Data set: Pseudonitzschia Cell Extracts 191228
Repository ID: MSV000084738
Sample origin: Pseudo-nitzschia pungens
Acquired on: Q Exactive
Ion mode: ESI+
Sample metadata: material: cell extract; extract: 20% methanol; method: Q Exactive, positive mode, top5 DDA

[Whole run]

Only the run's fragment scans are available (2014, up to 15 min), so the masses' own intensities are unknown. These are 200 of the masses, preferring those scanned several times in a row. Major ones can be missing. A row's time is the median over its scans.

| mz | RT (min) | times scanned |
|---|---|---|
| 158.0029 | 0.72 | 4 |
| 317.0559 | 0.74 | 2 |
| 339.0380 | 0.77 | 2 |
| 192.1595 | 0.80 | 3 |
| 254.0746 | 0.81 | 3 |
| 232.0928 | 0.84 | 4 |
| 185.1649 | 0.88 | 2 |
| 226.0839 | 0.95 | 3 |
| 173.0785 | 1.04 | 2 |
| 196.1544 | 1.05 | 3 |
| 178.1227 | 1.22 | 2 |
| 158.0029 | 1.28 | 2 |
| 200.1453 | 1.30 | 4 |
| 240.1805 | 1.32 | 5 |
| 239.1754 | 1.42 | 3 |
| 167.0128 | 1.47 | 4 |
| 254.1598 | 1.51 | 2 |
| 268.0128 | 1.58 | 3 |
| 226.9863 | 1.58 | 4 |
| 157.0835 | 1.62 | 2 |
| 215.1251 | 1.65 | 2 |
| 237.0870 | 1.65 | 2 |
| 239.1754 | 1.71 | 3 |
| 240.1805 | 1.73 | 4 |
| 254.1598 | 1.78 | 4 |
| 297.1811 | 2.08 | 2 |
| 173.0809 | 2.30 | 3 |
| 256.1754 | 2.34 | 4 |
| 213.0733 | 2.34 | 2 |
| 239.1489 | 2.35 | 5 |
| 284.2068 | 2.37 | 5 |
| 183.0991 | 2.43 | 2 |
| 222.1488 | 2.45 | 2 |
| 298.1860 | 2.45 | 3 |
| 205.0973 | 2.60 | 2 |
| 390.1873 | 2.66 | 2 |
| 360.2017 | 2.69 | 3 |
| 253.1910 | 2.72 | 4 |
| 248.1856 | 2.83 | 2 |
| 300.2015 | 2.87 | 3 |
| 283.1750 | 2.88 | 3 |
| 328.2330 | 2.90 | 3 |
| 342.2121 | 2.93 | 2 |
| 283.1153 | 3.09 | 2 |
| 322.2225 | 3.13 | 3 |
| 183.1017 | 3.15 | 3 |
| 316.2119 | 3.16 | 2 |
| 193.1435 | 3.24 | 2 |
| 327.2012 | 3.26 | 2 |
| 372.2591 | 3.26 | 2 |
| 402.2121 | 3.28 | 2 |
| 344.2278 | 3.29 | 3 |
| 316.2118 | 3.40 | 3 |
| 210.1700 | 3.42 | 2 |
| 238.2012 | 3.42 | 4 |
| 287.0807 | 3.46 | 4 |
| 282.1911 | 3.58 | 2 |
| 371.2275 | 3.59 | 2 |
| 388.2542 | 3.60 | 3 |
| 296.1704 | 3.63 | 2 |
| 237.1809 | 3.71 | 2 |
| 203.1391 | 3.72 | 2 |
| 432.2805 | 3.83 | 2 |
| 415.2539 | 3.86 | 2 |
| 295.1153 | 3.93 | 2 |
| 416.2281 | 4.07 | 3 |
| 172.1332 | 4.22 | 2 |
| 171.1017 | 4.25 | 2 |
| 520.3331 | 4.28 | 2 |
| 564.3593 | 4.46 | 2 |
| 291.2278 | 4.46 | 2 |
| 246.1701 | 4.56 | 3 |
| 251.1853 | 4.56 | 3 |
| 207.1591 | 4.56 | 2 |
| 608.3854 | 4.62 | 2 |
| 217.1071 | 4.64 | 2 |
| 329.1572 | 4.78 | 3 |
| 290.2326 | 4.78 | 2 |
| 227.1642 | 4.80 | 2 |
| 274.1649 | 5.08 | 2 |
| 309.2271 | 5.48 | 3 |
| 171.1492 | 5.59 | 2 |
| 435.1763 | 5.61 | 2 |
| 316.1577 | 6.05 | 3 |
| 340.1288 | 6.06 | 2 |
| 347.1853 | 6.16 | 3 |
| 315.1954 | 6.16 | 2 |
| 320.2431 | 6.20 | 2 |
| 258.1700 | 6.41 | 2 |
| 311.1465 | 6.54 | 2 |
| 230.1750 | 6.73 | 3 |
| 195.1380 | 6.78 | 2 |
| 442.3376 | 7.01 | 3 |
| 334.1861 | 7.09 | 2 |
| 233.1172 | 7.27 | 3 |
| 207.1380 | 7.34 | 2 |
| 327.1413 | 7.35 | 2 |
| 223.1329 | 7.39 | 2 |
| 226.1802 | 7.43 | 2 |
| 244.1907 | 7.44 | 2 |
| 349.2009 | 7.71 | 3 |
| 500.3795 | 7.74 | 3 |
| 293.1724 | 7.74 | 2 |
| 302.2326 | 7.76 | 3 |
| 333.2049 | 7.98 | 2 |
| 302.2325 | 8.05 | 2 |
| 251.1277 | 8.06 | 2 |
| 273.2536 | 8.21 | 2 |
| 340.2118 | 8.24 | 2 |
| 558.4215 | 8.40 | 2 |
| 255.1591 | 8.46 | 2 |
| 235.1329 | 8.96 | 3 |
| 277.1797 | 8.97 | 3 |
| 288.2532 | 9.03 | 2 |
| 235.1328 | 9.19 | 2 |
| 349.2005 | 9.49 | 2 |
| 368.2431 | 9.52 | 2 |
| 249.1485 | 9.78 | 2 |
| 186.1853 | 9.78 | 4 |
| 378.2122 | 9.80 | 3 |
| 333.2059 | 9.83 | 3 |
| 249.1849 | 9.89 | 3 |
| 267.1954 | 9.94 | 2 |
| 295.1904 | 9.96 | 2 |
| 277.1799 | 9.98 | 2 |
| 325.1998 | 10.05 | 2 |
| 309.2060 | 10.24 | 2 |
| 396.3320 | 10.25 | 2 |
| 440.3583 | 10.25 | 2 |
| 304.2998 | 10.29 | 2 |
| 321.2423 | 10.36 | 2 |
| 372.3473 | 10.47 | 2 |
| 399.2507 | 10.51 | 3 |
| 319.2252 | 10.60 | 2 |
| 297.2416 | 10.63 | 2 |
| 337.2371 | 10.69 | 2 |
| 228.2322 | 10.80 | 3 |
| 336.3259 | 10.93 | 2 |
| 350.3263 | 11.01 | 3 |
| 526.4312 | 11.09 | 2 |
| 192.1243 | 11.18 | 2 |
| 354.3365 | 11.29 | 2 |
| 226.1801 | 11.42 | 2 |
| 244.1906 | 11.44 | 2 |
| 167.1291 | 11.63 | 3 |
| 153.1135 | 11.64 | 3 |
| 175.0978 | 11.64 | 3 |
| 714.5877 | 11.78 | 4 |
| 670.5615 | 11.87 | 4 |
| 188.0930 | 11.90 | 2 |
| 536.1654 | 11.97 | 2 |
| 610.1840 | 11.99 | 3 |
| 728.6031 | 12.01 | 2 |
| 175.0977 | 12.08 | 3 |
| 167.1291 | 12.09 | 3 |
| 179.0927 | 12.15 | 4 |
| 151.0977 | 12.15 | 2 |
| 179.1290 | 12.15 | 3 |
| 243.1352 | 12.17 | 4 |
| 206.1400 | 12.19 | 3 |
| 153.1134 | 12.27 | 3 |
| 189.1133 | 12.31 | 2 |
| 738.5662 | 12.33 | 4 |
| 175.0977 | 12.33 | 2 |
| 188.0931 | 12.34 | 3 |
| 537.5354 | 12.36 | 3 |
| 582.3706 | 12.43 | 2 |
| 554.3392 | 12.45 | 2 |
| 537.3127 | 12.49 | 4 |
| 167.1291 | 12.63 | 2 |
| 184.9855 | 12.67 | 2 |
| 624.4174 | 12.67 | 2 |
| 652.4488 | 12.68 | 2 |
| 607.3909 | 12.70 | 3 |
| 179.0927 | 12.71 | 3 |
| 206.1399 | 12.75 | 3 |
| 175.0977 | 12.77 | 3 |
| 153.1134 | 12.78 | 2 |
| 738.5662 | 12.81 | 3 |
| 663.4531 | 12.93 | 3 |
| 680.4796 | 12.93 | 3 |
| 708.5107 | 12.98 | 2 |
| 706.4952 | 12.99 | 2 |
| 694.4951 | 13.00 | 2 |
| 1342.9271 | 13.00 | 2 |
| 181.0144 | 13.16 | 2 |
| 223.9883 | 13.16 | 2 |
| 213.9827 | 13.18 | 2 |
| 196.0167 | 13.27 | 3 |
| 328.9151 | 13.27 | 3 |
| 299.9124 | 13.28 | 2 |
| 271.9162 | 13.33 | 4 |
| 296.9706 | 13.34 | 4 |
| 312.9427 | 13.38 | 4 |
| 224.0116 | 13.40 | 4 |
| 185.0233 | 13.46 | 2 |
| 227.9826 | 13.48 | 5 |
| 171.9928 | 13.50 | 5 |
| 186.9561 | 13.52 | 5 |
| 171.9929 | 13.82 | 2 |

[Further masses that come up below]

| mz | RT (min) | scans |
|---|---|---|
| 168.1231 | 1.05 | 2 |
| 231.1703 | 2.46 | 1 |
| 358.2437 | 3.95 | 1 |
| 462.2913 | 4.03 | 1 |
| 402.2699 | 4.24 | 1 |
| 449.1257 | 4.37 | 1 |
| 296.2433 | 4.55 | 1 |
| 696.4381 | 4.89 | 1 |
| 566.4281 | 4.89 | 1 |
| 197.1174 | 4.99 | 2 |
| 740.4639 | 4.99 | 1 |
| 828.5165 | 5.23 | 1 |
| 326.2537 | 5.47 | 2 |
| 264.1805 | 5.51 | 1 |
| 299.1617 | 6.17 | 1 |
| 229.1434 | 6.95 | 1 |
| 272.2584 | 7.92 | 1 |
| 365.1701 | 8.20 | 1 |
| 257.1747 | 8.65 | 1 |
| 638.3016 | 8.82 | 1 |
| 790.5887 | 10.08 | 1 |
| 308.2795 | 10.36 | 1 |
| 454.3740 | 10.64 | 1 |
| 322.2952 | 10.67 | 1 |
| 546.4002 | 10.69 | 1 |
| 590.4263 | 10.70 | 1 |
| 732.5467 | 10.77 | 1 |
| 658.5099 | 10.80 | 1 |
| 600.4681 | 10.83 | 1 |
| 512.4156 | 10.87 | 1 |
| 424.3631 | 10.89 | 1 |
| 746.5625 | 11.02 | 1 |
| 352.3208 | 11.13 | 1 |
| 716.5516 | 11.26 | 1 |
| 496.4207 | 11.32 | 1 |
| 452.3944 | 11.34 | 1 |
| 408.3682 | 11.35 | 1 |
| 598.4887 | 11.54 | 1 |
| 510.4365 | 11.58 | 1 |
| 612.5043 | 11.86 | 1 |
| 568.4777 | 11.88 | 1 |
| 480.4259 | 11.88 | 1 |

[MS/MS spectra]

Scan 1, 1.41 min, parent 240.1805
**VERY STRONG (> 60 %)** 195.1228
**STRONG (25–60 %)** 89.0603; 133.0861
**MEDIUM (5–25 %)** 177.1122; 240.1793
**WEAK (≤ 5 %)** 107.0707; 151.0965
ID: [M+NH4]+ of C10H22O5, probably 3,6,9,12-Tetraoxatetradecan-1-ol, CCOCCOCCOCCOCCO. Confidence 0.73.
Assigned peaks: 89.0603 C4H9O2+; 107.0707 C4H11O3+ (*OCCOCCO); 151.0965 C6H15O4+ (*OCCOCCOCCO); 177.1122 C8H17O4+; 195.1228 C8H19O5+ (C2H7N lost); 240.1793 precursor
Ranked candidates for C10H22O5 [M+NH4]+: 3,6,9,12-Tetraoxatetradecan-1-ol, CCOCCOCCOCCOCCO, p=73%; something else, p=27%

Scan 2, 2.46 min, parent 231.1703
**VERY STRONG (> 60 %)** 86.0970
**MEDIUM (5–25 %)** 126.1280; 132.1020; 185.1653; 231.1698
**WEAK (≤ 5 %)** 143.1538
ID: Tentatively H-Ile-Val-OH, CCC(C)C(N)C(=O)NC(C(=O)O)C(C)C or a related isomer (C11H22N2O3, [M+H]+). Confidence 0.50.
Assigned peaks: 86.0970 C5H12N+; 126.1280 C8H16N+; 132.1020 C6H14NO2+ (C5H9NO lost); 143.1538 C8H19N2+ (C3H4O3 lost); 185.1653 C10H21N2O+ (CH2O2 lost); 231.1698 precursor

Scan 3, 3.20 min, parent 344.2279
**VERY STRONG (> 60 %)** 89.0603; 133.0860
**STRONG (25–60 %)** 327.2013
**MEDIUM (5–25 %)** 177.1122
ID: heptaethylene glycol, OCCOCCOCCOCCOCCOCCOCCO; C14H30O8, [M+NH4]+. No standard was run. Confidence 0.96.
Assigned peaks: 89.0603 C4H9O2+ (*CCOCCO); 133.0860 C6H13O3+ (*CCOCCOCCO); 177.1122 C8H17O4+ (*CCOCCOCCOCCO); 327.2013 C14H31O8+ (NH3 lost)
Ranked candidates for C14H30O8 [M+NH4]+: heptaethylene glycol, OCCOCCOCCOCCOCCOCCOCCO, p=96%; something else, p=4%

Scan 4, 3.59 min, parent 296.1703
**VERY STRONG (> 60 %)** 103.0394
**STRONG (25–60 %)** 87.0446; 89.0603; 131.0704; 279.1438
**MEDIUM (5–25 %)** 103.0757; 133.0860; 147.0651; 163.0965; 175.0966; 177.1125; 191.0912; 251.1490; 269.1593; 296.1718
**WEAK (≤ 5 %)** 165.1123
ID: Tentatively 1,4,7,10,13,16-hexaoxacyclooctadecan-2-one, O=C1COCCOCCOCCOCCOCCO1 (C12H22O7, [M+NH4]+). Confidence 0.66.
Assigned peaks: 87.0446 C4H7O2+; 89.0603 C4H9O2+; 103.0394 C4H7O3+; 103.0757 C5H11O2+; 131.0704 C6H11O3+; 133.0860 C6H13O3+; 147.0651 C6H11O4+; 163.0965 C7H15O4+; 165.1123 C7H17O4+; 175.0966 C8H15O4+; 177.1125 C8H17O4+; 191.0912 C8H15O5+; 251.1490 C11H23O6+ (CH3NO lost); 269.1593 C11H25O7+ (HCN lost); 279.1438 C12H23O7+ (NH3 lost); 296.1718 precursor
Ranked candidates for C12H22O7 [M+NH4]+: 1,4,7,10,13,16-hexaoxacyclooctadecan-2-one, O=C1COCCOCCOCCOCCOCCO1, p=66%; something else, p=34%

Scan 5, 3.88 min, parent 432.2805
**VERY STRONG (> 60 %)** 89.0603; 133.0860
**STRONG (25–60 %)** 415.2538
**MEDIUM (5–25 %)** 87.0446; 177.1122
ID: [M+NH4]+ of C18H38O10, probably Nonaethylene glycol, OCCOCCOCCOCCOCCOCCOCCOCCOCCO. Confidence 0.88. Class: Organooxygen compounds.
Assigned peaks: 87.0446 C4H7O2+; 89.0603 C4H9O2+ (*CCOCCO); 133.0860 C6H13O3+ (*CCOCCOCCO); 177.1122 C8H17O4+ (*CCOCCOCCOCCO); 415.2538 C18H39O10+ (NH3 lost)
Ranked candidates for C18H38O10 [M+NH4]+: Nonaethylene glycol, OCCOCCOCCOCCOCCOCCOCCOCCOCCO, p=88%; something else, p=12%

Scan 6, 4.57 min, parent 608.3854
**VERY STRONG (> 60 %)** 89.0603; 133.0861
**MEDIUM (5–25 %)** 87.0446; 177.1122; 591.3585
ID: Formula C26H54O14, ion [M+NH4]+. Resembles HO-PEG13-OH (OCCOCCOCCOCCOCCOCCOCCOCCOCCOCCOCCOCCOCCO) but not peak for peak; possibly an isomer.
Assigned peaks: 87.0446 C4H7O2+; 89.0603 C4H9O2+; 133.0861 C6H13O3+; 177.1122 C8H17O4+

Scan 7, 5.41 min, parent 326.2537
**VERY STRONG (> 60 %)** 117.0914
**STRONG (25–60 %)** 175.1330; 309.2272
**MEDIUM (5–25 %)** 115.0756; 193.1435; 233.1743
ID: Tentatively PPG (5), CC(O)COC(C)COC(C)COC(C)COC(C)CO or a related isomer (C15H32O6, [M+NH4]+). Confidence 0.57.
Assigned peaks: 115.0756 C6H11O2+; 117.0914 C6H13O2+; 175.1330 C9H19O3+; 193.1435 C9H21O4+; 233.1743 C12H25O4+; 309.2272 C15H33O6+ (NH3 lost)
Ranked candidates for C15H32O6 [M+NH4]+: PPG (5), CC(O)COC(C)COC(C)COC(C)COC(C)CO, p=33%; OCCCOCCCOCCCOCCCOCCCO, p=22%; CC(O)COCC(C)OCC(C)OCC(C)OCC(C)O (in silico), p=6%; CC(O)COC(C)COCC(C)OCC(C)OCC(C)O, p=4%; CC(O)COCC(C)OC(C)COCC(C)OC(C)CO, p=3%; something else, p=32%

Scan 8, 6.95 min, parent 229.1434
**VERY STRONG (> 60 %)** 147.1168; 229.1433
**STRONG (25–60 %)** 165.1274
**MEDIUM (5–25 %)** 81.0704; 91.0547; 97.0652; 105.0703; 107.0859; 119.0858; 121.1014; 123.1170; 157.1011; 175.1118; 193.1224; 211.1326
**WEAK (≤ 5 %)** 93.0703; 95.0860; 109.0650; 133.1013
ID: Tentative: FA 12:2;O2 (C12H20O4, [M+H]+).
Assigned peaks: 81.0704 C6H9+; 91.0547 C7H7+; 93.0703 C7H9+; 95.0860 C7H11+; 97.0652 C6H9O+; 105.0703 C8H9+; 107.0859 C8H11+; 109.0650 C7H9O+; 119.0858 C9H11+; 121.1014 C9H13+; 123.1170 C9H15+; 133.1013 C10H13+; 147.1168 C11H15+; 157.1011 C12H13+; 165.1274 C11H17O+ (CH2O2 + H2O lost); 175.1118 C12H15O+ (3 H2O lost); 193.1224 C12H17O2+ (2 H2O lost); 229.1433 precursor

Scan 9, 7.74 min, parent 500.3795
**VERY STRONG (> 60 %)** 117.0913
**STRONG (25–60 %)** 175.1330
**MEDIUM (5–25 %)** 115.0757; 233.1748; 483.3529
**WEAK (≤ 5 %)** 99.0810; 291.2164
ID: [M+NH4]+ of C24H50O9, probably PPG (8), CC(O)COC(C)COC(C)COC(C)COC(C)COC(C)COC(C)COC(C)CO. Confidence 0.77. Class: Organooxygen compounds.
Assigned peaks: 99.0810 C6H11O+; 115.0757 C6H11O2+; 117.0913 C6H13O2+; 175.1330 C9H19O3+; 233.1748 C12H25O4+; 483.3529 C24H51O9+ (NH3 lost)
Ranked candidates for C24H50O9 [M+NH4]+: PPG (8), CC(O)COC(C)COC(C)COC(C)COC(C)COC(C)COC(C)COC(C)CO, p=77%; OCCCOCCCOCCCOCCCOCCCOCCCOCCCOCCCO, p=5%; CC(O)COC(C)COC(C)COC(C)COCC(C)OCC(C)OCC(C)OCC(C)O, p=4%; something else, p=14%

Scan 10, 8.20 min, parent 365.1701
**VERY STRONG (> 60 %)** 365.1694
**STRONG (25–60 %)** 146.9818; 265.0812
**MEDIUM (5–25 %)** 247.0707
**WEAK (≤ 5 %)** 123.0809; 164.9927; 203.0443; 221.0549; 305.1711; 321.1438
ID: [M+Na]+ of C14H31O7P, probably bis(2-butoxyethyl) 2-hydroxyethyl phosphate, CCCCOCCOP(=O)(OCCO)OCCOCCCC. Confidence 0.74.
Assigned peaks: 123.0809 C8H11O+; 146.9818 C2H5NaO4P+; 164.9927 C2H7NaO5P+; 203.0443 C6H13NaO4P+; 221.0549 C6H15NaO5P+; 247.0707 C8H17NaO5P+; 265.0812 C8H19NaO6P+; 321.1438 C12H27NaO6P+ (C2H4O lost); 365.1694 precursor
Ranked candidates for C14H31O7P [M+Na]+: bis(2-butoxyethyl) 2-hydroxyethyl phosphate, CCCCOCCOP(=O)(OCCO)OCCOCCCC, p=74%; something else, p=26%

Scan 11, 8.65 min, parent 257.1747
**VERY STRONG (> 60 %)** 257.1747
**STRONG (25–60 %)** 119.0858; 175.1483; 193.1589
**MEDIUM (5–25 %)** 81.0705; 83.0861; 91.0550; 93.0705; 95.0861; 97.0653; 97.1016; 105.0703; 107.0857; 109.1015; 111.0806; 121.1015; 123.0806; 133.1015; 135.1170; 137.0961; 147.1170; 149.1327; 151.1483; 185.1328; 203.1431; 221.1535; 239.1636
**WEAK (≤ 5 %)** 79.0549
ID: A weak lead: FA 14:2;O2, C14H24O4, [M+H]+. Confidence 0.66.
Assigned peaks: 79.0549 C6H7+; 81.0705 C6H9+; 83.0861 C6H11+; 91.0550 C7H7+; 93.0705 C7H9+; 95.0861 C7H11+; 97.0653 C6H9O+; 97.1016 C7H13+; 105.0703 C8H9+; 107.0857 C8H11+; 109.1015 C8H13+; 111.0806 C7H11O+; 119.0858 C9H11+; 121.1015 C9H13+; 123.0806 C8H11O+; 133.1015 C10H13+; 135.1170 C10H15+; 137.0961 C9H13O+; 147.1170 C11H15+; 149.1327 C11H17+; 151.1483 C11H19+; 175.1483 C13H19+; 185.1328 C14H17+; 193.1589 C13H21O+ (CH2O2 + H2O lost); 203.1431 C14H19O+ (3 H2O lost); 221.1535 C14H21O2+ (2 H2O lost); 257.1747 precursor

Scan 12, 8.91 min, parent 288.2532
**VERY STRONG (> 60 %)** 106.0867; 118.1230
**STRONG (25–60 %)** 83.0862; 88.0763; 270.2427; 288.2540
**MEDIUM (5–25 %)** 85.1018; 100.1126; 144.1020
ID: Likely Lauryl diethanolamide, CCCCCCCCCCCC(=O)N(CCO)CCO or a close isomer (C16H33NO3, [M+H]+). Confidence 0.78.
Assigned peaks: 83.0862 C6H11+; 85.1018 C6H13+; 88.0763 C4H10NO+; 100.1126 C6H14N+; 106.0867 C4H12NO2+; 118.1230 C6H16NO+; 144.1020 C7H14NO2+; 270.2427 C16H32NO2+ (H2O lost); 288.2540 precursor

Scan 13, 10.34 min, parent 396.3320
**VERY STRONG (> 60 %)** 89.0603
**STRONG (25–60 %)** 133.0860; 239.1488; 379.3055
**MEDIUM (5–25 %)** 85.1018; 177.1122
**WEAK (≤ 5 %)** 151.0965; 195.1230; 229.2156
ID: Tentatively 2-[2-[2-[2-(2-decoxyethoxy)ethoxy]ethoxy]ethoxy]ethanol, CCCCCCCCCCOCCOCCOCCOCCOCCO or a related isomer (C20H42O6, [M+NH4]+). Confidence 0.51.
Assigned peaks: 85.1018 C6H13+; 89.0603 C4H9O2+; 133.0860 C6H13O3+; 151.0965 C6H15O4+; 177.1122 C8H17O4+; 195.1230 C8H19O5+; 239.1488 C10H23O6+; 379.3055 C20H43O6+ (NH3 lost)

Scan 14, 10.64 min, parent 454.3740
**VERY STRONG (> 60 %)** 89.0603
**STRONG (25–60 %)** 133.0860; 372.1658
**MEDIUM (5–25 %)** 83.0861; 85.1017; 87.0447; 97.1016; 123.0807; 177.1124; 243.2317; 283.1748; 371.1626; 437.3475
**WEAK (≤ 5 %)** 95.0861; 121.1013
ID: Tentatively CCCCCCCCCCCOCCOCCOCCOCCOCCOCCO or a related isomer (C23H48O7, [M+NH4]+). Confidence 0.63.
Assigned peaks: 83.0861 C6H11+; 85.1017 C6H13+; 87.0447 C4H7O2+; 89.0603 C4H9O2+; 95.0861 C7H11+; 97.1016 C7H13+; 121.1013 C9H13+; 123.0807 C8H11O+; 133.0860 C6H13O3+; 177.1124 C8H17O4+; 243.2317 C15H31O2+; 283.1748 C12H27O7+; 437.3475 C23H49O7+ (NH3 lost)

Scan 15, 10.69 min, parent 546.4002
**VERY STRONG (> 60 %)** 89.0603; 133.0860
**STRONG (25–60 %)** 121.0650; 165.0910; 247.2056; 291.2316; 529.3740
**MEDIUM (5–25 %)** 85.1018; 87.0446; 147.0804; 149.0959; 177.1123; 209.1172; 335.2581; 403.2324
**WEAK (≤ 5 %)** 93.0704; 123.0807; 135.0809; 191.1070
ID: Tentatively CCCCCCCCCc1ccc(OCCOCCOCCOCCOCCOCCOCCO)cc1 or a related isomer (C29H52O8, [M+NH4]+). Confidence 0.52.
Assigned peaks: 85.1018 C6H13+; 87.0446 C4H7O2+; 93.0704 C7H9+; 121.0650 C8H9O+; 123.0807 C8H11O+; 135.0809 C9H11O+; 147.0804 C10H11O+; 149.0959 C10H13O+; 165.0910 C10H13O2+; 191.1070 C12H15O2+; 209.1172 C12H17O3+; 247.2056 C17H27O+; 291.2316 C19H31O2+; 529.3740 C29H53O8+ (NH3 lost)
Ranked candidates for C29H52O8 [M+NH4]+: CCCCCCCCCc1ccc(OCCOCCOCCOCCOCCOCCOCCO)cc1, p=22%; CCCCCCC(C)(C)c1ccc(OCCOCCOCCOCCOCCOCCOCCO)cc1, p=18%; something else, p=60%

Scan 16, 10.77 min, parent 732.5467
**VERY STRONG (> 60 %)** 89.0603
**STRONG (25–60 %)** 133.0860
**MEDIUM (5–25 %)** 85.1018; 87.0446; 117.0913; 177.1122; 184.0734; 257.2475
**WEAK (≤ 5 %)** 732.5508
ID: Tentatively CCCCCCCCCCCCOCCOCCOCCOCCOCCOCCOCCOCCOCCOCCOCCOCCO or a related isomer (C36H74O13, [M+NH4]+). Confidence 0.54. Class: Organooxygen compounds.
Assigned peaks: 85.1018 C6H13+; 87.0446 C4H7O2+; 89.0603 C4H9O2+; 117.0913 C6H13O2+; 133.0860 C6H13O3+; 177.1122 C8H17O4+; 257.2475 C16H33O2+; 732.5508 precursor

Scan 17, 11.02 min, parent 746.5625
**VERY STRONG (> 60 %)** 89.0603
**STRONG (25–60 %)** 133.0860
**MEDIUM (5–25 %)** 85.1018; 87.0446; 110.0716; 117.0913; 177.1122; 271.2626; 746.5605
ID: Tentatively CCCCCCCCCCCCCOCCOCCOCCOCCOCCOCCOCCOCCOCCOCCOCCOCCO or a related isomer (C37H76O13, [M+NH4]+). Confidence 0.51.
Assigned peaks: 85.1018 C6H13+; 87.0446 C4H7O2+; 89.0603 C4H9O2+; 117.0913 C6H13O2+; 133.0860 C6H13O3+; 177.1122 C8H17O4+; 746.5605 precursor
Ranked candidates for C37H76O13 [M+NH4]+: CCCCCCCCCCCCCOCCOCCOCCOCCOCCOCCOCCOCCOCCOCCOCCOCCO, p=37%; CC(C)CCCCCCCCCCOCCOCCOCCOCCOCCOCCOCCOCCOCCOCCOCCOCCO, p=4%; something else, p=59%

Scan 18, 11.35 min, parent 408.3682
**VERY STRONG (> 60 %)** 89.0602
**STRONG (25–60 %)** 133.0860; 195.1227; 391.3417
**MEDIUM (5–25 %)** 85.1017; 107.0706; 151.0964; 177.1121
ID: Tentatively 2-[2-[2-(2-tetradecoxyethoxy)ethoxy]ethoxy]ethanol, CCCCCCCCCCCCCCOCCOCCOCCOCCO or a related isomer (C22H46O5, [M+NH4]+). Confidence 0.69.
Assigned peaks: 85.1017 C6H13+; 107.0706 C4H11O3+; 151.0964 C6H15O4+; 195.1227 C8H19O5+; 391.3417 C22H47O5+ (NH3 lost)

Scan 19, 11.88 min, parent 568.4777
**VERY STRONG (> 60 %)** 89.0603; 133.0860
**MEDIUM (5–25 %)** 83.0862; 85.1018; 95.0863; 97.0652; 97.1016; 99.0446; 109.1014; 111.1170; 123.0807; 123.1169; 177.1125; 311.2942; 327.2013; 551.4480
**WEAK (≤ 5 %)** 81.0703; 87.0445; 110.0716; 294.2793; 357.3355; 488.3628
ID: Tentatively CCCCCCCCCCCCCCCCOCCOCCOCCOCCOCCOCCOCCO or a related isomer (C30H62O8, [M+NH4]+). Confidence 0.67. Class: Organooxygen compounds.
Assigned peaks: 81.0703 C6H9+; 83.0862 C6H11+; 85.1018 C6H13+; 87.0445 C4H7O2+; 95.0863 C7H11+; 97.0652 C6H9O+; 97.1016 C7H13+; 99.0446 C5H7O2+; 109.1014 C8H13+; 111.1170 C8H15+; 123.0807 C8H11O+; 123.1169 C9H15+; 294.2793 C19H36NO+; 311.2942 C20H39O2+; 327.2013 C14H31O8+

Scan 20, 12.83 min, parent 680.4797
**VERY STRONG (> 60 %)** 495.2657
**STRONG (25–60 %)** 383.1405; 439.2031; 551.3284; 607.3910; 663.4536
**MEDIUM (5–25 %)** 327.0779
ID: Tentatively Tris(2,4-di-tert-butylphenyl)phosphate, CC(C)(C)c1ccc(OP(=O)(Oc2ccc(C(C)(C)C)cc2C(C)(C)C)Oc2ccc(C(C)(C)C)cc2C(C)(C)C)c(C(C)(C)C)c1 (C42H63O4P, [M+NH4]+). Confidence 0.62.
Assigned peaks: 327.0779 C18H16O4P+; 383.1405 C22H24O4P+; 439.2031 C26H32O4P+; 495.2657 C30H40O4P+; 551.3284 C34H48O4P+; 607.3910 C38H56O4P+ (C4H11N lost); 663.4536 C42H64O4P+ (NH3 lost)
Ranked candidates for C42H63O4P [M+NH4]+: Tris(2,4-di-tert-butylphenyl)phosphate, CC(C)(C)c1ccc(OP(=O)(Oc2ccc(C(C)(C)C)cc2C(C)(C)C)Oc2ccc(C(C)(C)C)cc2C(C)(C)C)c(C(C)(C)C)c1, p=62%; something else, p=38%

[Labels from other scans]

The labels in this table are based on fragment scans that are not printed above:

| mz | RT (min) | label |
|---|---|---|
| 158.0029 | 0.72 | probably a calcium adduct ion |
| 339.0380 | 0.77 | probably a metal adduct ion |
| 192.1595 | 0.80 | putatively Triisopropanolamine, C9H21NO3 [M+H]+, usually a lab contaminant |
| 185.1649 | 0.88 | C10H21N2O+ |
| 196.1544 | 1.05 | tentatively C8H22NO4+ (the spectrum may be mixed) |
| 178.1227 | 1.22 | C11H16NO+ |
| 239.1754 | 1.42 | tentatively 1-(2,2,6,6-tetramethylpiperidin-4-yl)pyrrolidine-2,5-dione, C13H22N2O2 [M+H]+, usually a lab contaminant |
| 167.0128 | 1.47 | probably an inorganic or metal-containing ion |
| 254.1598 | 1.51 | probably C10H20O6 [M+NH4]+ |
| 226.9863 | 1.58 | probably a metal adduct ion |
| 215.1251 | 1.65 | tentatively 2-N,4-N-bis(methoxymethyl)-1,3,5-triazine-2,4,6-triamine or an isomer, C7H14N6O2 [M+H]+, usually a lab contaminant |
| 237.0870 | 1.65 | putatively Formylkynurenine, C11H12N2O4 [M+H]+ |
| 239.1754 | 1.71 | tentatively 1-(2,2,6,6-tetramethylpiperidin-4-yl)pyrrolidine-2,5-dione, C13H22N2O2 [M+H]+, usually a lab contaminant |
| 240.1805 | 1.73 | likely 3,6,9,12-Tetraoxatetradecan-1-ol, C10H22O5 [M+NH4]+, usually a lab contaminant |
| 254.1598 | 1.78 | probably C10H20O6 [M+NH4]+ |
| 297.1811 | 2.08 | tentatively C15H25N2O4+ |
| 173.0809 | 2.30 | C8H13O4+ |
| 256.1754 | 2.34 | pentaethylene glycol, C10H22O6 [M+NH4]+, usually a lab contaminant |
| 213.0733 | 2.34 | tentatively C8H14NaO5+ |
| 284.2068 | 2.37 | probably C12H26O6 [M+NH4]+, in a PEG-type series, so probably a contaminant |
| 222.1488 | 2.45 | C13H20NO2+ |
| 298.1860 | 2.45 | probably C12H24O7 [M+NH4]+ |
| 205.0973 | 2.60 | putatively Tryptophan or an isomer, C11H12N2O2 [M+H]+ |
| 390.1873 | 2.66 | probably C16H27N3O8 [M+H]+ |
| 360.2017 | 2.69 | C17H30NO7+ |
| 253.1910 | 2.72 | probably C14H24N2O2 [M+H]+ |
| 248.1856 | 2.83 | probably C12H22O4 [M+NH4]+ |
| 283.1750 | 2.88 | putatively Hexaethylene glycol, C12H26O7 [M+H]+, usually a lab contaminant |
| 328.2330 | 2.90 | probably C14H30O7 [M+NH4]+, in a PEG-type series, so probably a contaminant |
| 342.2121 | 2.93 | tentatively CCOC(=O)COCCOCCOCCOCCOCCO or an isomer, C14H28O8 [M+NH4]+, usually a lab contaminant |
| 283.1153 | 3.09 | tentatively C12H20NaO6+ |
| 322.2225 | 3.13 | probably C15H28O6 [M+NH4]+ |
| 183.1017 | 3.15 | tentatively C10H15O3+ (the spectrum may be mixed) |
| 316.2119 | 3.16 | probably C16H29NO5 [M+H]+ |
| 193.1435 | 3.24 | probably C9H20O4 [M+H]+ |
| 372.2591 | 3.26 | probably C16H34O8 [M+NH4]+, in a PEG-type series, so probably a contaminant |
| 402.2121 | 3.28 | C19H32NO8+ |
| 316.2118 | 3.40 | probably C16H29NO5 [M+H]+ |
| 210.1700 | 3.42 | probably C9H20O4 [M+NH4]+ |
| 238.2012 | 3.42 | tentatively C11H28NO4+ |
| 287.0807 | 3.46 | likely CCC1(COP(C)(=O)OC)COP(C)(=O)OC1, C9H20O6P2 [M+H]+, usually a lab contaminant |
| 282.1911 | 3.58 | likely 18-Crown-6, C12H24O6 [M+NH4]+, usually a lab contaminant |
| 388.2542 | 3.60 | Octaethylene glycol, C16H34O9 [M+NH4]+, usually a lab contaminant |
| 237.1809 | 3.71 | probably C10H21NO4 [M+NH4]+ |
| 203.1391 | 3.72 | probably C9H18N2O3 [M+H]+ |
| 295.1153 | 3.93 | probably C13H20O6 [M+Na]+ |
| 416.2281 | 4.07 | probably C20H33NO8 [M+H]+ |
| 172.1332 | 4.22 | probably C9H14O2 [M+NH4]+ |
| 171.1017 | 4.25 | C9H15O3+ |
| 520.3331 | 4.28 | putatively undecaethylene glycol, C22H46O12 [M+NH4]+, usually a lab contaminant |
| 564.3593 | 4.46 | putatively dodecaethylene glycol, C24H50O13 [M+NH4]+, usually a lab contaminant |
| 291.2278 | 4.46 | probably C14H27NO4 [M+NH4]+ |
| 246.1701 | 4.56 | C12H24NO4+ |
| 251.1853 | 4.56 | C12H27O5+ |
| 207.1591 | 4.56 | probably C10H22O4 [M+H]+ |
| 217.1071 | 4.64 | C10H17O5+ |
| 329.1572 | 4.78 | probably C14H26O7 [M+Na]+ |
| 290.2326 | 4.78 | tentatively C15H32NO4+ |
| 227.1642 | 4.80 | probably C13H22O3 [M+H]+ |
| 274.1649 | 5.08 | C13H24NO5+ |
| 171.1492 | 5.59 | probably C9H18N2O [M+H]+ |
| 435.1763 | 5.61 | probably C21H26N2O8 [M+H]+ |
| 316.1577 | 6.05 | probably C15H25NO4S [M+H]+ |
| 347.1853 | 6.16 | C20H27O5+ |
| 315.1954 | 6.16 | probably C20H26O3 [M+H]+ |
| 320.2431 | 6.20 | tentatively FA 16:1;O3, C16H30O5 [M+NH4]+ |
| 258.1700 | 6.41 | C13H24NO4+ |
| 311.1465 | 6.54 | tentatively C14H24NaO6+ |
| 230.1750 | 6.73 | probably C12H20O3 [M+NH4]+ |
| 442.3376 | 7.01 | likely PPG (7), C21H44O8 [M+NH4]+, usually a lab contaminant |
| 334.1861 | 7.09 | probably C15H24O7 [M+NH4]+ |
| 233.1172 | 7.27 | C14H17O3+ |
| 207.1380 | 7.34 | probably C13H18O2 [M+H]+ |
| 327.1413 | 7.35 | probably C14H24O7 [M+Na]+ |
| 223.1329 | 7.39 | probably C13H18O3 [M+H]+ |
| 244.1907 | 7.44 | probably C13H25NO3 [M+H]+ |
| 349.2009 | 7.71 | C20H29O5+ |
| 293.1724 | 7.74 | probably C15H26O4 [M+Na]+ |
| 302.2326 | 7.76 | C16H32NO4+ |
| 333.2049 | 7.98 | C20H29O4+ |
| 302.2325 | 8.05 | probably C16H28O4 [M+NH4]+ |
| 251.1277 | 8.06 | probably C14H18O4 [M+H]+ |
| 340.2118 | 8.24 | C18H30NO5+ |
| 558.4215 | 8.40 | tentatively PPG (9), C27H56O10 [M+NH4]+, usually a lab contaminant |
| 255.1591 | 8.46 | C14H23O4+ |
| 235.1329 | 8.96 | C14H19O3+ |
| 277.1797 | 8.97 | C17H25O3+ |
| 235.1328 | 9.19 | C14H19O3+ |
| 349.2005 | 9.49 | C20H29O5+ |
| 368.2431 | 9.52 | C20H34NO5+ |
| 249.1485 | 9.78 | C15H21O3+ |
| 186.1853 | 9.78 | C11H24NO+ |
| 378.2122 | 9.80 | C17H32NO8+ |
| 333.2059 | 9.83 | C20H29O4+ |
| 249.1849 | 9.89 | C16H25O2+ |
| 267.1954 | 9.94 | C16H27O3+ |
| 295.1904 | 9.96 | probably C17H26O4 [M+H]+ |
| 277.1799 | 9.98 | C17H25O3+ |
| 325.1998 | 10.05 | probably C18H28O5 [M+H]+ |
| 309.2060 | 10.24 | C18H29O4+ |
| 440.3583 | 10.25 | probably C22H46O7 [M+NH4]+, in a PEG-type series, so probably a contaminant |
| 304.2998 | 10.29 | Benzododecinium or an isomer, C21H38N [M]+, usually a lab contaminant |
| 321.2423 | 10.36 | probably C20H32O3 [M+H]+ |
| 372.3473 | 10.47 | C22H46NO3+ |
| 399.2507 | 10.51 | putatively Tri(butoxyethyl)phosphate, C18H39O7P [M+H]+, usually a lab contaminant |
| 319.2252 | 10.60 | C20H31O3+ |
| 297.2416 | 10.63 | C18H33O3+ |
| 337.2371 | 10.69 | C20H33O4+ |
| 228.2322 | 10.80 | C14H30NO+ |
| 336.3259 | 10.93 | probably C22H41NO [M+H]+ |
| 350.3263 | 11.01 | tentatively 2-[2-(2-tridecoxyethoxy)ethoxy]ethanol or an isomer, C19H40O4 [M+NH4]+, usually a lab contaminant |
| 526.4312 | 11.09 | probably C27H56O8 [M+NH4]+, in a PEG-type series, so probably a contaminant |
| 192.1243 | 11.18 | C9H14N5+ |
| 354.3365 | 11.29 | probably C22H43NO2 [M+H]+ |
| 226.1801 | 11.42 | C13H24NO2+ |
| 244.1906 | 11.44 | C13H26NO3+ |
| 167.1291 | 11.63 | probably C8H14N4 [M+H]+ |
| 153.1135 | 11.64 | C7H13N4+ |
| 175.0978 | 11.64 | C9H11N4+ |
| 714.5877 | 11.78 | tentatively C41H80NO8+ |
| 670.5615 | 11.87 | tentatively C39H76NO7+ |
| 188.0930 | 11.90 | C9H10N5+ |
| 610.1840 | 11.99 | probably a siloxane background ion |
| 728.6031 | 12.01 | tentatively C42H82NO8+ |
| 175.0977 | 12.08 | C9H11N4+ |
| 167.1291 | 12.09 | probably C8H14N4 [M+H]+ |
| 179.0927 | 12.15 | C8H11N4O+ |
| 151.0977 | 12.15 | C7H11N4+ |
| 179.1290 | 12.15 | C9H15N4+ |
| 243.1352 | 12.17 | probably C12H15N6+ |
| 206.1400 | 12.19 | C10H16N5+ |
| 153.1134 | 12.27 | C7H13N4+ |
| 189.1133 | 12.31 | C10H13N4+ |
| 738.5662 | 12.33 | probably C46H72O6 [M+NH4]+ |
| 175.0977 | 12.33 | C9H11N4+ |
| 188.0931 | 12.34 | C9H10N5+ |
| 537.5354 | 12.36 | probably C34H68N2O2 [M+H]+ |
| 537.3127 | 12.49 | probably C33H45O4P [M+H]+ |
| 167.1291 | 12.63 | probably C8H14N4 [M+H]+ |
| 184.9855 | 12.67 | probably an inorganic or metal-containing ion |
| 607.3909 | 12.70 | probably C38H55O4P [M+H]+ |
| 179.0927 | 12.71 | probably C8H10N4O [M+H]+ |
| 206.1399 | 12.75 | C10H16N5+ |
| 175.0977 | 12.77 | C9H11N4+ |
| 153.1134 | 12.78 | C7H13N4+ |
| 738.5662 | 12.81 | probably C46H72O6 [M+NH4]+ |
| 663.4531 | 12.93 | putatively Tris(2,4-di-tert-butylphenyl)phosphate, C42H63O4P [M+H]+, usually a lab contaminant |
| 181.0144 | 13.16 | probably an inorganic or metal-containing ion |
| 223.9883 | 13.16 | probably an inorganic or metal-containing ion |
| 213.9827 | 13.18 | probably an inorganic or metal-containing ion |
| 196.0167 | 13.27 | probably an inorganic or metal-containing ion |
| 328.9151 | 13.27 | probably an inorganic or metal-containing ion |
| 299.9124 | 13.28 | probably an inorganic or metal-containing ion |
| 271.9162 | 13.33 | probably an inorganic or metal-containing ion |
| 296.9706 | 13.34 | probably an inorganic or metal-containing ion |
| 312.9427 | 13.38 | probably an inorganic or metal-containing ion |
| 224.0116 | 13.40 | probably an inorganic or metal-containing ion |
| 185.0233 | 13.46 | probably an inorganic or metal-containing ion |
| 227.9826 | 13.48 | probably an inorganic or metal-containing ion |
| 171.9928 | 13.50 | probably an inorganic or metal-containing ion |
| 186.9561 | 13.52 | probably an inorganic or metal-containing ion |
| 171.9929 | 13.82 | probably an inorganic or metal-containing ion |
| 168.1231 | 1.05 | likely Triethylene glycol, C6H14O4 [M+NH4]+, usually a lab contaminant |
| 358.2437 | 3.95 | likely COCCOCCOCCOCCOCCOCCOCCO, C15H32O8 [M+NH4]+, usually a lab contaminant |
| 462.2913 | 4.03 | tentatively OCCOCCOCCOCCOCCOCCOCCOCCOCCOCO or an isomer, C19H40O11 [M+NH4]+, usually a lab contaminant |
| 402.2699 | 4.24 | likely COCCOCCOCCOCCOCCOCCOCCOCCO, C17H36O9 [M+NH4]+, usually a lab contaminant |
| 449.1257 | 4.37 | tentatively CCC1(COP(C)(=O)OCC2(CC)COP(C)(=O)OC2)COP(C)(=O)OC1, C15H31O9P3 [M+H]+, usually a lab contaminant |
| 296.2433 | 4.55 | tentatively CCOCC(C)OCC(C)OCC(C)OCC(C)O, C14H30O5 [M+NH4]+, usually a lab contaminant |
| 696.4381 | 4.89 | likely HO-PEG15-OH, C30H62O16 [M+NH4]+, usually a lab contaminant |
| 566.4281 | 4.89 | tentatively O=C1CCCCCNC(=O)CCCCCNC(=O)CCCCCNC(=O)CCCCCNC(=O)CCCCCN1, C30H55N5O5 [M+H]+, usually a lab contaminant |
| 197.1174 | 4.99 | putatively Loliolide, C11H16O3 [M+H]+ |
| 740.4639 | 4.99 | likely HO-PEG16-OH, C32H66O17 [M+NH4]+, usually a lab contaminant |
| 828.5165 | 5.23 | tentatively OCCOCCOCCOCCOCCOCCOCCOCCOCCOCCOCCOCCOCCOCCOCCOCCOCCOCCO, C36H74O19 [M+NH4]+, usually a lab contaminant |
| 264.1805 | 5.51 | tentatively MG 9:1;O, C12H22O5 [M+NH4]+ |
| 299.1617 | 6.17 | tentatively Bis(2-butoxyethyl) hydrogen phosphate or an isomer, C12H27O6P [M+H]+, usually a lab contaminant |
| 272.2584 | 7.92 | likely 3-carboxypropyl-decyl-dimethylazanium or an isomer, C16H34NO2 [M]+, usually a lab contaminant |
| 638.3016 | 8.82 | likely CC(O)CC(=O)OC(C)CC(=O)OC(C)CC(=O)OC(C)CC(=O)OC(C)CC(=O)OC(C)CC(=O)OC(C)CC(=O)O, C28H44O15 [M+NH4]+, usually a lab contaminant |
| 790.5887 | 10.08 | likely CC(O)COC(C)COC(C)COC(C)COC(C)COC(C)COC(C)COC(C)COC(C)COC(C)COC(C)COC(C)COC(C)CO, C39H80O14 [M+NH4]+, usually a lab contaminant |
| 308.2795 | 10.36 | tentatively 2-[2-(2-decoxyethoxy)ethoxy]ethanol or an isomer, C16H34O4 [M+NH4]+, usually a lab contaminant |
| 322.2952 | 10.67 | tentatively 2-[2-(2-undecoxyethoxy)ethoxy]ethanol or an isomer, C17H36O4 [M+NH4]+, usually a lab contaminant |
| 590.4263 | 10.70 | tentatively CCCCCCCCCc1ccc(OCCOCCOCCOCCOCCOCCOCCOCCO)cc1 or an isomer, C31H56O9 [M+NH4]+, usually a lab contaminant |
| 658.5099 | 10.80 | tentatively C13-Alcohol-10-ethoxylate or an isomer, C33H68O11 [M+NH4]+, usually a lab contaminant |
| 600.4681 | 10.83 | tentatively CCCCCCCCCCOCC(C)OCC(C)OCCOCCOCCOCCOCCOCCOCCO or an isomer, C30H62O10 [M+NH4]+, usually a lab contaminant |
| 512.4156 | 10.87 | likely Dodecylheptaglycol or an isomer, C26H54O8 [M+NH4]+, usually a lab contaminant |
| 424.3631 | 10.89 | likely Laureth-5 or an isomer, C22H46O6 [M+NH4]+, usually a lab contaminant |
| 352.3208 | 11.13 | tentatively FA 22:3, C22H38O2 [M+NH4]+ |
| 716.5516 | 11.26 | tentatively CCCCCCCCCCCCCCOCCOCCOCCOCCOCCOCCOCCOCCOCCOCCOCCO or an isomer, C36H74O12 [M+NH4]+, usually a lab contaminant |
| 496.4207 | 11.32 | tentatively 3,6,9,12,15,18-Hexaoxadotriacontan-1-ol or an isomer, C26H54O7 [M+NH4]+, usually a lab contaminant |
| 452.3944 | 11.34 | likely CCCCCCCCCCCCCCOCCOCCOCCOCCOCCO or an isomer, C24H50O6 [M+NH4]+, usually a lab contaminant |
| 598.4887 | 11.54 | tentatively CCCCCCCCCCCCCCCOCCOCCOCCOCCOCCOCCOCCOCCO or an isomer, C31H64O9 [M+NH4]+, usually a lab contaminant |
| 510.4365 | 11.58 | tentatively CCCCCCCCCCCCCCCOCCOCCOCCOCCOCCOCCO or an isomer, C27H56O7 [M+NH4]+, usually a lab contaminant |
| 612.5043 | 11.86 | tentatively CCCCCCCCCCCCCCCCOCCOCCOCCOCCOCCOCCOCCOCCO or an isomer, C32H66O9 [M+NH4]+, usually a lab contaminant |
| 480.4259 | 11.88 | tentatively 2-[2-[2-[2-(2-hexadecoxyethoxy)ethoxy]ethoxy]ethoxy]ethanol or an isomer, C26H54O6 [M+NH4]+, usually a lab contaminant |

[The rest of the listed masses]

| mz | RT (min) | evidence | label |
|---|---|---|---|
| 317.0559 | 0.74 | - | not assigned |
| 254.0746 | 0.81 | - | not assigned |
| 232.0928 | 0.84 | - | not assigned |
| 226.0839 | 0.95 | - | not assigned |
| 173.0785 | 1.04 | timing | probably [M+Na]+ of the molecule that gives 168.1231 (likely Triethylene glycol), usually a lab contaminant |
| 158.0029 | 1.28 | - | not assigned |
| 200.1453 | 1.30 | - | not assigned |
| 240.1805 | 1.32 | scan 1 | likely 3,6,9,12-Tetraoxatetradecan-1-ol, C10H22O5 [M+NH4]+, usually a lab contaminant |
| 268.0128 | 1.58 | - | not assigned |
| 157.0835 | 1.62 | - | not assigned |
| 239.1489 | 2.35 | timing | probably [M+H]+ of the molecule that gives 256.1754 (pentaethylene glycol), usually a lab contaminant |
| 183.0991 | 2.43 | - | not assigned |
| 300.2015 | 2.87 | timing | probably [M+NH4]+ of the molecule that gives 283.1750 (putatively Hexaethylene glycol), usually a lab contaminant |
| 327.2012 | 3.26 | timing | probably [M+H]+ of the molecule that gives 344.2278 (heptaethylene glycol), usually a lab contaminant |
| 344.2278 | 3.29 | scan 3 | heptaethylene glycol, C14H30O8 [M+NH4]+, usually a lab contaminant |
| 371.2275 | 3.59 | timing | probably [M+H]+ of the molecule that gives 388.2542 (Octaethylene glycol), usually a lab contaminant |
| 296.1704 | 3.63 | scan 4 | tentatively 1,4,7,10,13,16-hexaoxacyclooctadecan-2-one, C12H22O7 [M+NH4]+, usually a lab contaminant |
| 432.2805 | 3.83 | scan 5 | likely Nonaethylene glycol, C18H38O10 [M+NH4]+, usually a lab contaminant |
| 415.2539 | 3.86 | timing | probably [M+H]+ of the molecule that gives 432.2805 (likely Nonaethylene glycol), usually a lab contaminant |
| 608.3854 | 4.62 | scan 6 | tentatively HO-PEG13-OH or an isomer, C26H54O14 [M+NH4]+, usually a lab contaminant |
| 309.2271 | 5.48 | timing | probably [M+H]+ of the molecule that gives 326.2537 (tentatively PPG (5) or an isomer), usually a lab contaminant |
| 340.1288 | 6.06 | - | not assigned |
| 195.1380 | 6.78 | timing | probably [M+H-H2O]+ of the molecule that gives 230.1750 (C12H20O3) |
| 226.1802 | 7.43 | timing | probably [M+H-H2O]+ of the molecule that gives 244.1907 (C13H25NO3) |
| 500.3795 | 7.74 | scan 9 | likely PPG (8), C24H50O9 [M+NH4]+, usually a lab contaminant |
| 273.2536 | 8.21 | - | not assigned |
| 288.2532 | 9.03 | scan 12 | likely Lauryl diethanolamide or an isomer, C16H33NO3 [M+H]+, usually a lab contaminant |
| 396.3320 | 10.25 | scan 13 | tentatively 2-[2-[2-[2-(2-decoxyethoxy)ethoxy]ethoxy]ethoxy]ethanol or an isomer, C20H42O6 [M+NH4]+, usually a lab contaminant |
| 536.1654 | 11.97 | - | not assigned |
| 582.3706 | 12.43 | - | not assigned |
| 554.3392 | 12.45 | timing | probably [M+NH4]+ of the molecule that gives 537.3127 (C33H45O4P) |
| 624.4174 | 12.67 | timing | probably [M+NH4]+ of the molecule that gives 607.3909 (C38H55O4P) |
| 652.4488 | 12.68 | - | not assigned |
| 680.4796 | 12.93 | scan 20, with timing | probably [M+NH4]+ of the molecule that gives 663.4531 (putatively Tris(2,4-di-tert-butylphenyl)phosphate), usually a lab contaminant |
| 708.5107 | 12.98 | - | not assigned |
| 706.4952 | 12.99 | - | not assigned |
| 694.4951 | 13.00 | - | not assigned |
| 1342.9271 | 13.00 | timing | probably [2M+NH4]+ of the molecule that gives 663.4531 (putatively Tris(2,4-di-tert-butylphenyl)phosphate), usually a lab contaminant |
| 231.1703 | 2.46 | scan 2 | tentatively H-Ile-Val-OH or an isomer, C11H22N2O3 [M+H]+ |
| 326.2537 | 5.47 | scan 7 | tentatively PPG (5) or an isomer, C15H32O6 [M+NH4]+, usually a lab contaminant |
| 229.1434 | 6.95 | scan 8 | tentatively FA 12:2;O2 or an isomer, C12H20O4 [M+H]+ |
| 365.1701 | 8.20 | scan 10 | likely bis(2-butoxyethyl) 2-hydroxyethyl phosphate, C14H31O7P [M+Na]+, usually a lab contaminant |
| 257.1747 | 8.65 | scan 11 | tentatively FA 14:2;O2, C14H24O4 [M+H]+ |
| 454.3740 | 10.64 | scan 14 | tentatively CCCCCCCCCCCOCCOCCOCCOCCOCCOCCO or an isomer, C23H48O7 [M+NH4]+, usually a lab contaminant |
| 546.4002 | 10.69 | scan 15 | tentatively CCCCCCCCCc1ccc(OCCOCCOCCOCCOCCOCCOCCO)cc1 or an isomer, C29H52O8 [M+NH4]+, usually a lab contaminant |
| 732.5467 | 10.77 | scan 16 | tentatively CCCCCCCCCCCCOCCOCCOCCOCCOCCOCCOCCOCCOCCOCCOCCOCCO or an isomer, C36H74O13 [M+NH4]+, usually a lab contaminant |
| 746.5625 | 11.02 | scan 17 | tentatively CCCCCCCCCCCCCOCCOCCOCCOCCOCCOCCOCCOCCOCCOCCOCCOCCO or an isomer, C37H76O13 [M+NH4]+, usually a lab contaminant |
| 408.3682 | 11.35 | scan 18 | tentatively 2-[2-[2-(2-tetradecoxyethoxy)ethoxy]ethoxy]ethanol or an isomer, C22H46O5 [M+NH4]+, usually a lab contaminant |
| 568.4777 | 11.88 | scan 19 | tentatively CCCCCCCCCCCCCCCCOCCOCCOCCOCCOCCOCCOCCO or an isomer, C30H62O8 [M+NH4]+, usually a lab contaminant |

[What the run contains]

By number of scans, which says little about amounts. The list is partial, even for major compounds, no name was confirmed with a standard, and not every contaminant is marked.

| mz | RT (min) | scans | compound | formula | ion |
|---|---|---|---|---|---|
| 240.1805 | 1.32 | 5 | likely 3,6,9,12-Tetraoxatetradecan-1-ol, usually a lab contaminant | C10H22O5 | [M+NH4]+ |
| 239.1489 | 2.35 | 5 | pentaethylene glycol, usually a lab contaminant | C10H22O6 | probably [M+H]+ |
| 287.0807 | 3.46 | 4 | likely CCC1(COP(C)(=O)OC)COP(C)(=O)OC1, usually a lab contaminant | C9H20O6P2 | [M+H]+ |
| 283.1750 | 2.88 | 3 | putatively Hexaethylene glycol, usually a lab contaminant | C12H26O7 | [M+H]+ |
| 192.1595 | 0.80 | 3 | putatively Triisopropanolamine, usually a lab contaminant | C9H21NO3 | [M+H]+ |
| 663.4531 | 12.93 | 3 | putatively Tris(2,4-di-tert-butylphenyl)phosphate, usually a lab contaminant | C42H63O4P | [M+H]+ |
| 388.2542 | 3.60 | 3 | Octaethylene glycol, usually a lab contaminant | C16H34O9 | [M+NH4]+ |
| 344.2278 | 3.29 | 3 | heptaethylene glycol, usually a lab contaminant | C14H30O8 | [M+NH4]+ |
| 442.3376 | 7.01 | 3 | likely PPG (7), usually a lab contaminant | C21H44O8 | [M+NH4]+ |
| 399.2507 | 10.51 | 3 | putatively Tri(butoxyethyl)phosphate, usually a lab contaminant | C18H39O7P | [M+H]+ |
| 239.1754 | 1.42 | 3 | tentatively 1-(2,2,6,6-tetramethylpiperidin-4-yl)pyrrolidine-2,5-dione, usually a lab contaminant | C13H22N2O2 | [M+H]+ |
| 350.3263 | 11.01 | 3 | tentatively 2-[2-(2-tridecoxyethoxy)ethoxy]ethanol or an isomer, usually a lab contaminant | C19H40O4 | [M+NH4]+ |
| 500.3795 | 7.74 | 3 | likely PPG (8), usually a lab contaminant | C24H50O9 | [M+NH4]+ |
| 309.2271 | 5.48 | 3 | tentatively PPG (5) or an isomer, usually a lab contaminant | C15H32O6 | probably [M+H]+ |
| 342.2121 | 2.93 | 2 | tentatively CCOC(=O)COCCOCCOCCOCCOCCO or an isomer, usually a lab contaminant | C14H28O8 | [M+NH4]+ |
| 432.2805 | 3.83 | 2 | likely Nonaethylene glycol, usually a lab contaminant | C18H38O10 | [M+NH4]+ |
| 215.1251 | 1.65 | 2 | tentatively 2-N,4-N-bis(methoxymethyl)-1,3,5-triazine-2,4,6-triamine or an isomer, usually a lab contaminant | C7H14N6O2 | [M+H]+ |
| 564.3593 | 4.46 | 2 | putatively dodecaethylene glycol, usually a lab contaminant | C24H50O13 | [M+NH4]+ |
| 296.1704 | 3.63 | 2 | tentatively 1,4,7,10,13,16-hexaoxacyclooctadecan-2-one, usually a lab contaminant | C12H22O7 | [M+NH4]+ |
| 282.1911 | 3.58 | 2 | likely 18-Crown-6, usually a lab contaminant | C12H24O6 | [M+NH4]+ |
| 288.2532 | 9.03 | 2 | likely Lauryl diethanolamide or an isomer, usually a lab contaminant | C16H33NO3 | [M+H]+ |
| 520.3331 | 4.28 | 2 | putatively undecaethylene glycol, usually a lab contaminant | C22H46O12 | [M+NH4]+ |
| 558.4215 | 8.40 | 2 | tentatively PPG (9), usually a lab contaminant | C27H56O10 | [M+NH4]+ |
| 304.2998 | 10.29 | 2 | Benzododecinium or an isomer, usually a lab contaminant | C21H38N | [M]+ |
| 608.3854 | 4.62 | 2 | tentatively HO-PEG13-OH or an isomer, usually a lab contaminant | C26H54O14 | [M+NH4]+ |
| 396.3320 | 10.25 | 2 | tentatively 2-[2-[2-[2-(2-decoxyethoxy)ethoxy]ethoxy]ethoxy]ethanol or an isomer, usually a lab contaminant | C20H42O6 | [M+NH4]+ |
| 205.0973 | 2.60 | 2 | putatively Tryptophan or an isomer | C11H12N2O2 | [M+H]+ |
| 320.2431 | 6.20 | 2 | tentatively FA 16:1;O3 | C16H30O5 | [M+NH4]+ |
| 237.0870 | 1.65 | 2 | putatively Formylkynurenine | C11H12N2O4 | [M+H]+ |
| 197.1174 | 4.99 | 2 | putatively Loliolide | C11H16O3 | [M+H]+ |
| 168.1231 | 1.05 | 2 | likely Triethylene glycol, usually a lab contaminant | C6H14O4 | [M+NH4]+ |
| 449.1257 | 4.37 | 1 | tentatively CCC1(COP(C)(=O)OCC2(CC)COP(C)(=O)OC2)COP(C)(=O)OC1, usually a lab contaminant | C15H31O9P3 | [M+H]+ |
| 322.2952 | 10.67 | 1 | tentatively 2-[2-(2-undecoxyethoxy)ethoxy]ethanol or an isomer, usually a lab contaminant | C17H36O4 | [M+NH4]+ |
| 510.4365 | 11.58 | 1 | tentatively CCCCCCCCCCCCCCCOCCOCCOCCOCCOCCOCCO or an isomer, usually a lab contaminant | C27H56O7 | [M+NH4]+ |
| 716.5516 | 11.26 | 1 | tentatively CCCCCCCCCCCCCCOCCOCCOCCOCCOCCOCCOCCOCCOCCOCCOCCO or an isomer, usually a lab contaminant | C36H74O12 | [M+NH4]+ |
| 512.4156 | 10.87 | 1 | likely Dodecylheptaglycol or an isomer, usually a lab contaminant | C26H54O8 | [M+NH4]+ |
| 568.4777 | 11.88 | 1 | tentatively CCCCCCCCCCCCCCCCOCCOCCOCCOCCOCCOCCOCCO or an isomer, usually a lab contaminant | C30H62O8 | [M+NH4]+ |
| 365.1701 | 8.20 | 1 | likely bis(2-butoxyethyl) 2-hydroxyethyl phosphate, usually a lab contaminant | C14H31O7P | [M+Na]+ |
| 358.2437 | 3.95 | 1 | likely COCCOCCOCCOCCOCCOCCOCCO, usually a lab contaminant | C15H32O8 | [M+NH4]+ |
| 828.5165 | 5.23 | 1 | tentatively OCCOCCOCCOCCOCCOCCOCCOCCOCCOCCOCCOCCOCCOCCOCCOCCOCCOCCO, usually a lab contaminant | C36H74O19 | [M+NH4]+ |
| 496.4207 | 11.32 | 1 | tentatively 3,6,9,12,15,18-Hexaoxadotriacontan-1-ol or an isomer, usually a lab contaminant | C26H54O7 | [M+NH4]+ |
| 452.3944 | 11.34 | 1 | likely CCCCCCCCCCCCCCOCCOCCOCCOCCOCCO or an isomer, usually a lab contaminant | C24H50O6 | [M+NH4]+ |
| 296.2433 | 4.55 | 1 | tentatively CCOCC(C)OCC(C)OCC(C)OCC(C)O, usually a lab contaminant | C14H30O5 | [M+NH4]+ |
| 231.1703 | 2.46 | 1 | tentatively H-Ile-Val-OH or an isomer | C11H22N2O3 | [M+H]+ |
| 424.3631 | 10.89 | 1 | likely Laureth-5 or an isomer, usually a lab contaminant | C22H46O6 | [M+NH4]+ |
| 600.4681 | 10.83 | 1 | tentatively CCCCCCCCCCOCC(C)OCC(C)OCCOCCOCCOCCOCCOCCOCCO or an isomer, usually a lab contaminant | C30H62O10 | [M+NH4]+ |
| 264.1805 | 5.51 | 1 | tentatively MG 9:1;O | C12H22O5 | [M+NH4]+ |
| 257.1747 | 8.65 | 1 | tentatively FA 14:2;O2 | C14H24O4 | [M+H]+ |
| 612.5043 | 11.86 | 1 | tentatively CCCCCCCCCCCCCCCCOCCOCCOCCOCCOCCOCCOCCOCCO or an isomer, usually a lab contaminant | C32H66O9 | [M+NH4]+ |
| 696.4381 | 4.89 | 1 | likely HO-PEG15-OH, usually a lab contaminant | C30H62O16 | [M+NH4]+ |
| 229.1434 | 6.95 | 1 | tentatively FA 12:2;O2 or an isomer | C12H20O4 | [M+H]+ |
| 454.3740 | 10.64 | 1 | tentatively CCCCCCCCCCCOCCOCCOCCOCCOCCOCCO or an isomer, usually a lab contaminant | C23H48O7 | [M+NH4]+ |
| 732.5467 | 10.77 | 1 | tentatively CCCCCCCCCCCCOCCOCCOCCOCCOCCOCCOCCOCCOCCOCCOCCOCCO or an isomer, usually a lab contaminant | C36H74O13 | [M+NH4]+ |
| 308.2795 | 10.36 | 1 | tentatively 2-[2-(2-decoxyethoxy)ethoxy]ethanol or an isomer, usually a lab contaminant | C16H34O4 | [M+NH4]+ |
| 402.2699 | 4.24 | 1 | likely COCCOCCOCCOCCOCCOCCOCCOCCO, usually a lab contaminant | C17H36O9 | [M+NH4]+ |
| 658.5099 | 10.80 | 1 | tentatively C13-Alcohol-10-ethoxylate or an isomer, usually a lab contaminant | C33H68O11 | [M+NH4]+ |
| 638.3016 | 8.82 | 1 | likely CC(O)CC(=O)OC(C)CC(=O)OC(C)CC(=O)OC(C)CC(=O)OC(C)CC(=O)OC(C)CC(=O)OC(C)CC(=O)O, usually a lab contaminant | C28H44O15 | [M+NH4]+ |
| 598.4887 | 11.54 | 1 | tentatively CCCCCCCCCCCCCCCOCCOCCOCCOCCOCCOCCOCCOCCO or an isomer, usually a lab contaminant | C31H64O9 | [M+NH4]+ |
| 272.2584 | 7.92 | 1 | likely 3-carboxypropyl-decyl-dimethylazanium or an isomer, usually a lab contaminant | C16H34NO2 | [M]+ |
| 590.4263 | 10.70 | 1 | tentatively CCCCCCCCCc1ccc(OCCOCCOCCOCCOCCOCCOCCOCCO)cc1 or an isomer, usually a lab contaminant | C31H56O9 | [M+NH4]+ |
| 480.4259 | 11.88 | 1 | tentatively 2-[2-[2-[2-(2-hexadecoxyethoxy)ethoxy]ethoxy]ethoxy]ethanol or an isomer, usually a lab contaminant | C26H54O6 | [M+NH4]+ |
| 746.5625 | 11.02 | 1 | tentatively CCCCCCCCCCCCCOCCOCCOCCOCCOCCOCCOCCOCCOCCOCCOCCOCCO or an isomer, usually a lab contaminant | C37H76O13 | [M+NH4]+ |
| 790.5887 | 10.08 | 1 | likely CC(O)COC(C)COC(C)COC(C)COC(C)COC(C)COC(C)COC(C)COC(C)COC(C)COC(C)COC(C)COC(C)CO, usually a lab contaminant | C39H80O14 | [M+NH4]+ |
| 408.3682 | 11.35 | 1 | tentatively 2-[2-[2-(2-tetradecoxyethoxy)ethoxy]ethoxy]ethanol or an isomer, usually a lab contaminant | C22H46O5 | [M+NH4]+ |
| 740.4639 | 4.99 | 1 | likely HO-PEG16-OH, usually a lab contaminant | C32H66O17 | [M+NH4]+ |
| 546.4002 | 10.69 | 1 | tentatively CCCCCCCCCc1ccc(OCCOCCOCCOCCOCCOCCOCCO)cc1 or an isomer, usually a lab contaminant | C29H52O8 | [M+NH4]+ |
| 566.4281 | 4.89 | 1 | tentatively O=C1CCCCCNC(=O)CCCCCNC(=O)CCCCCNC(=O)CCCCCNC(=O)CCCCCN1, usually a lab contaminant | C30H55N5O5 | [M+H]+ |
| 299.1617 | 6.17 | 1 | tentatively Bis(2-butoxyethyl) hydrogen phosphate or an isomer, usually a lab contaminant | C12H27O6P | [M+H]+ |
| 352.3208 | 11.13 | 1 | tentatively FA 22:3 | C22H38O2 | [M+NH4]+ |
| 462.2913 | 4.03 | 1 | tentatively OCCOCCOCCOCCOCCOCCOCCOCCOCCOCO or an isomer, usually a lab contaminant | C19H40O11 | [M+NH4]+ |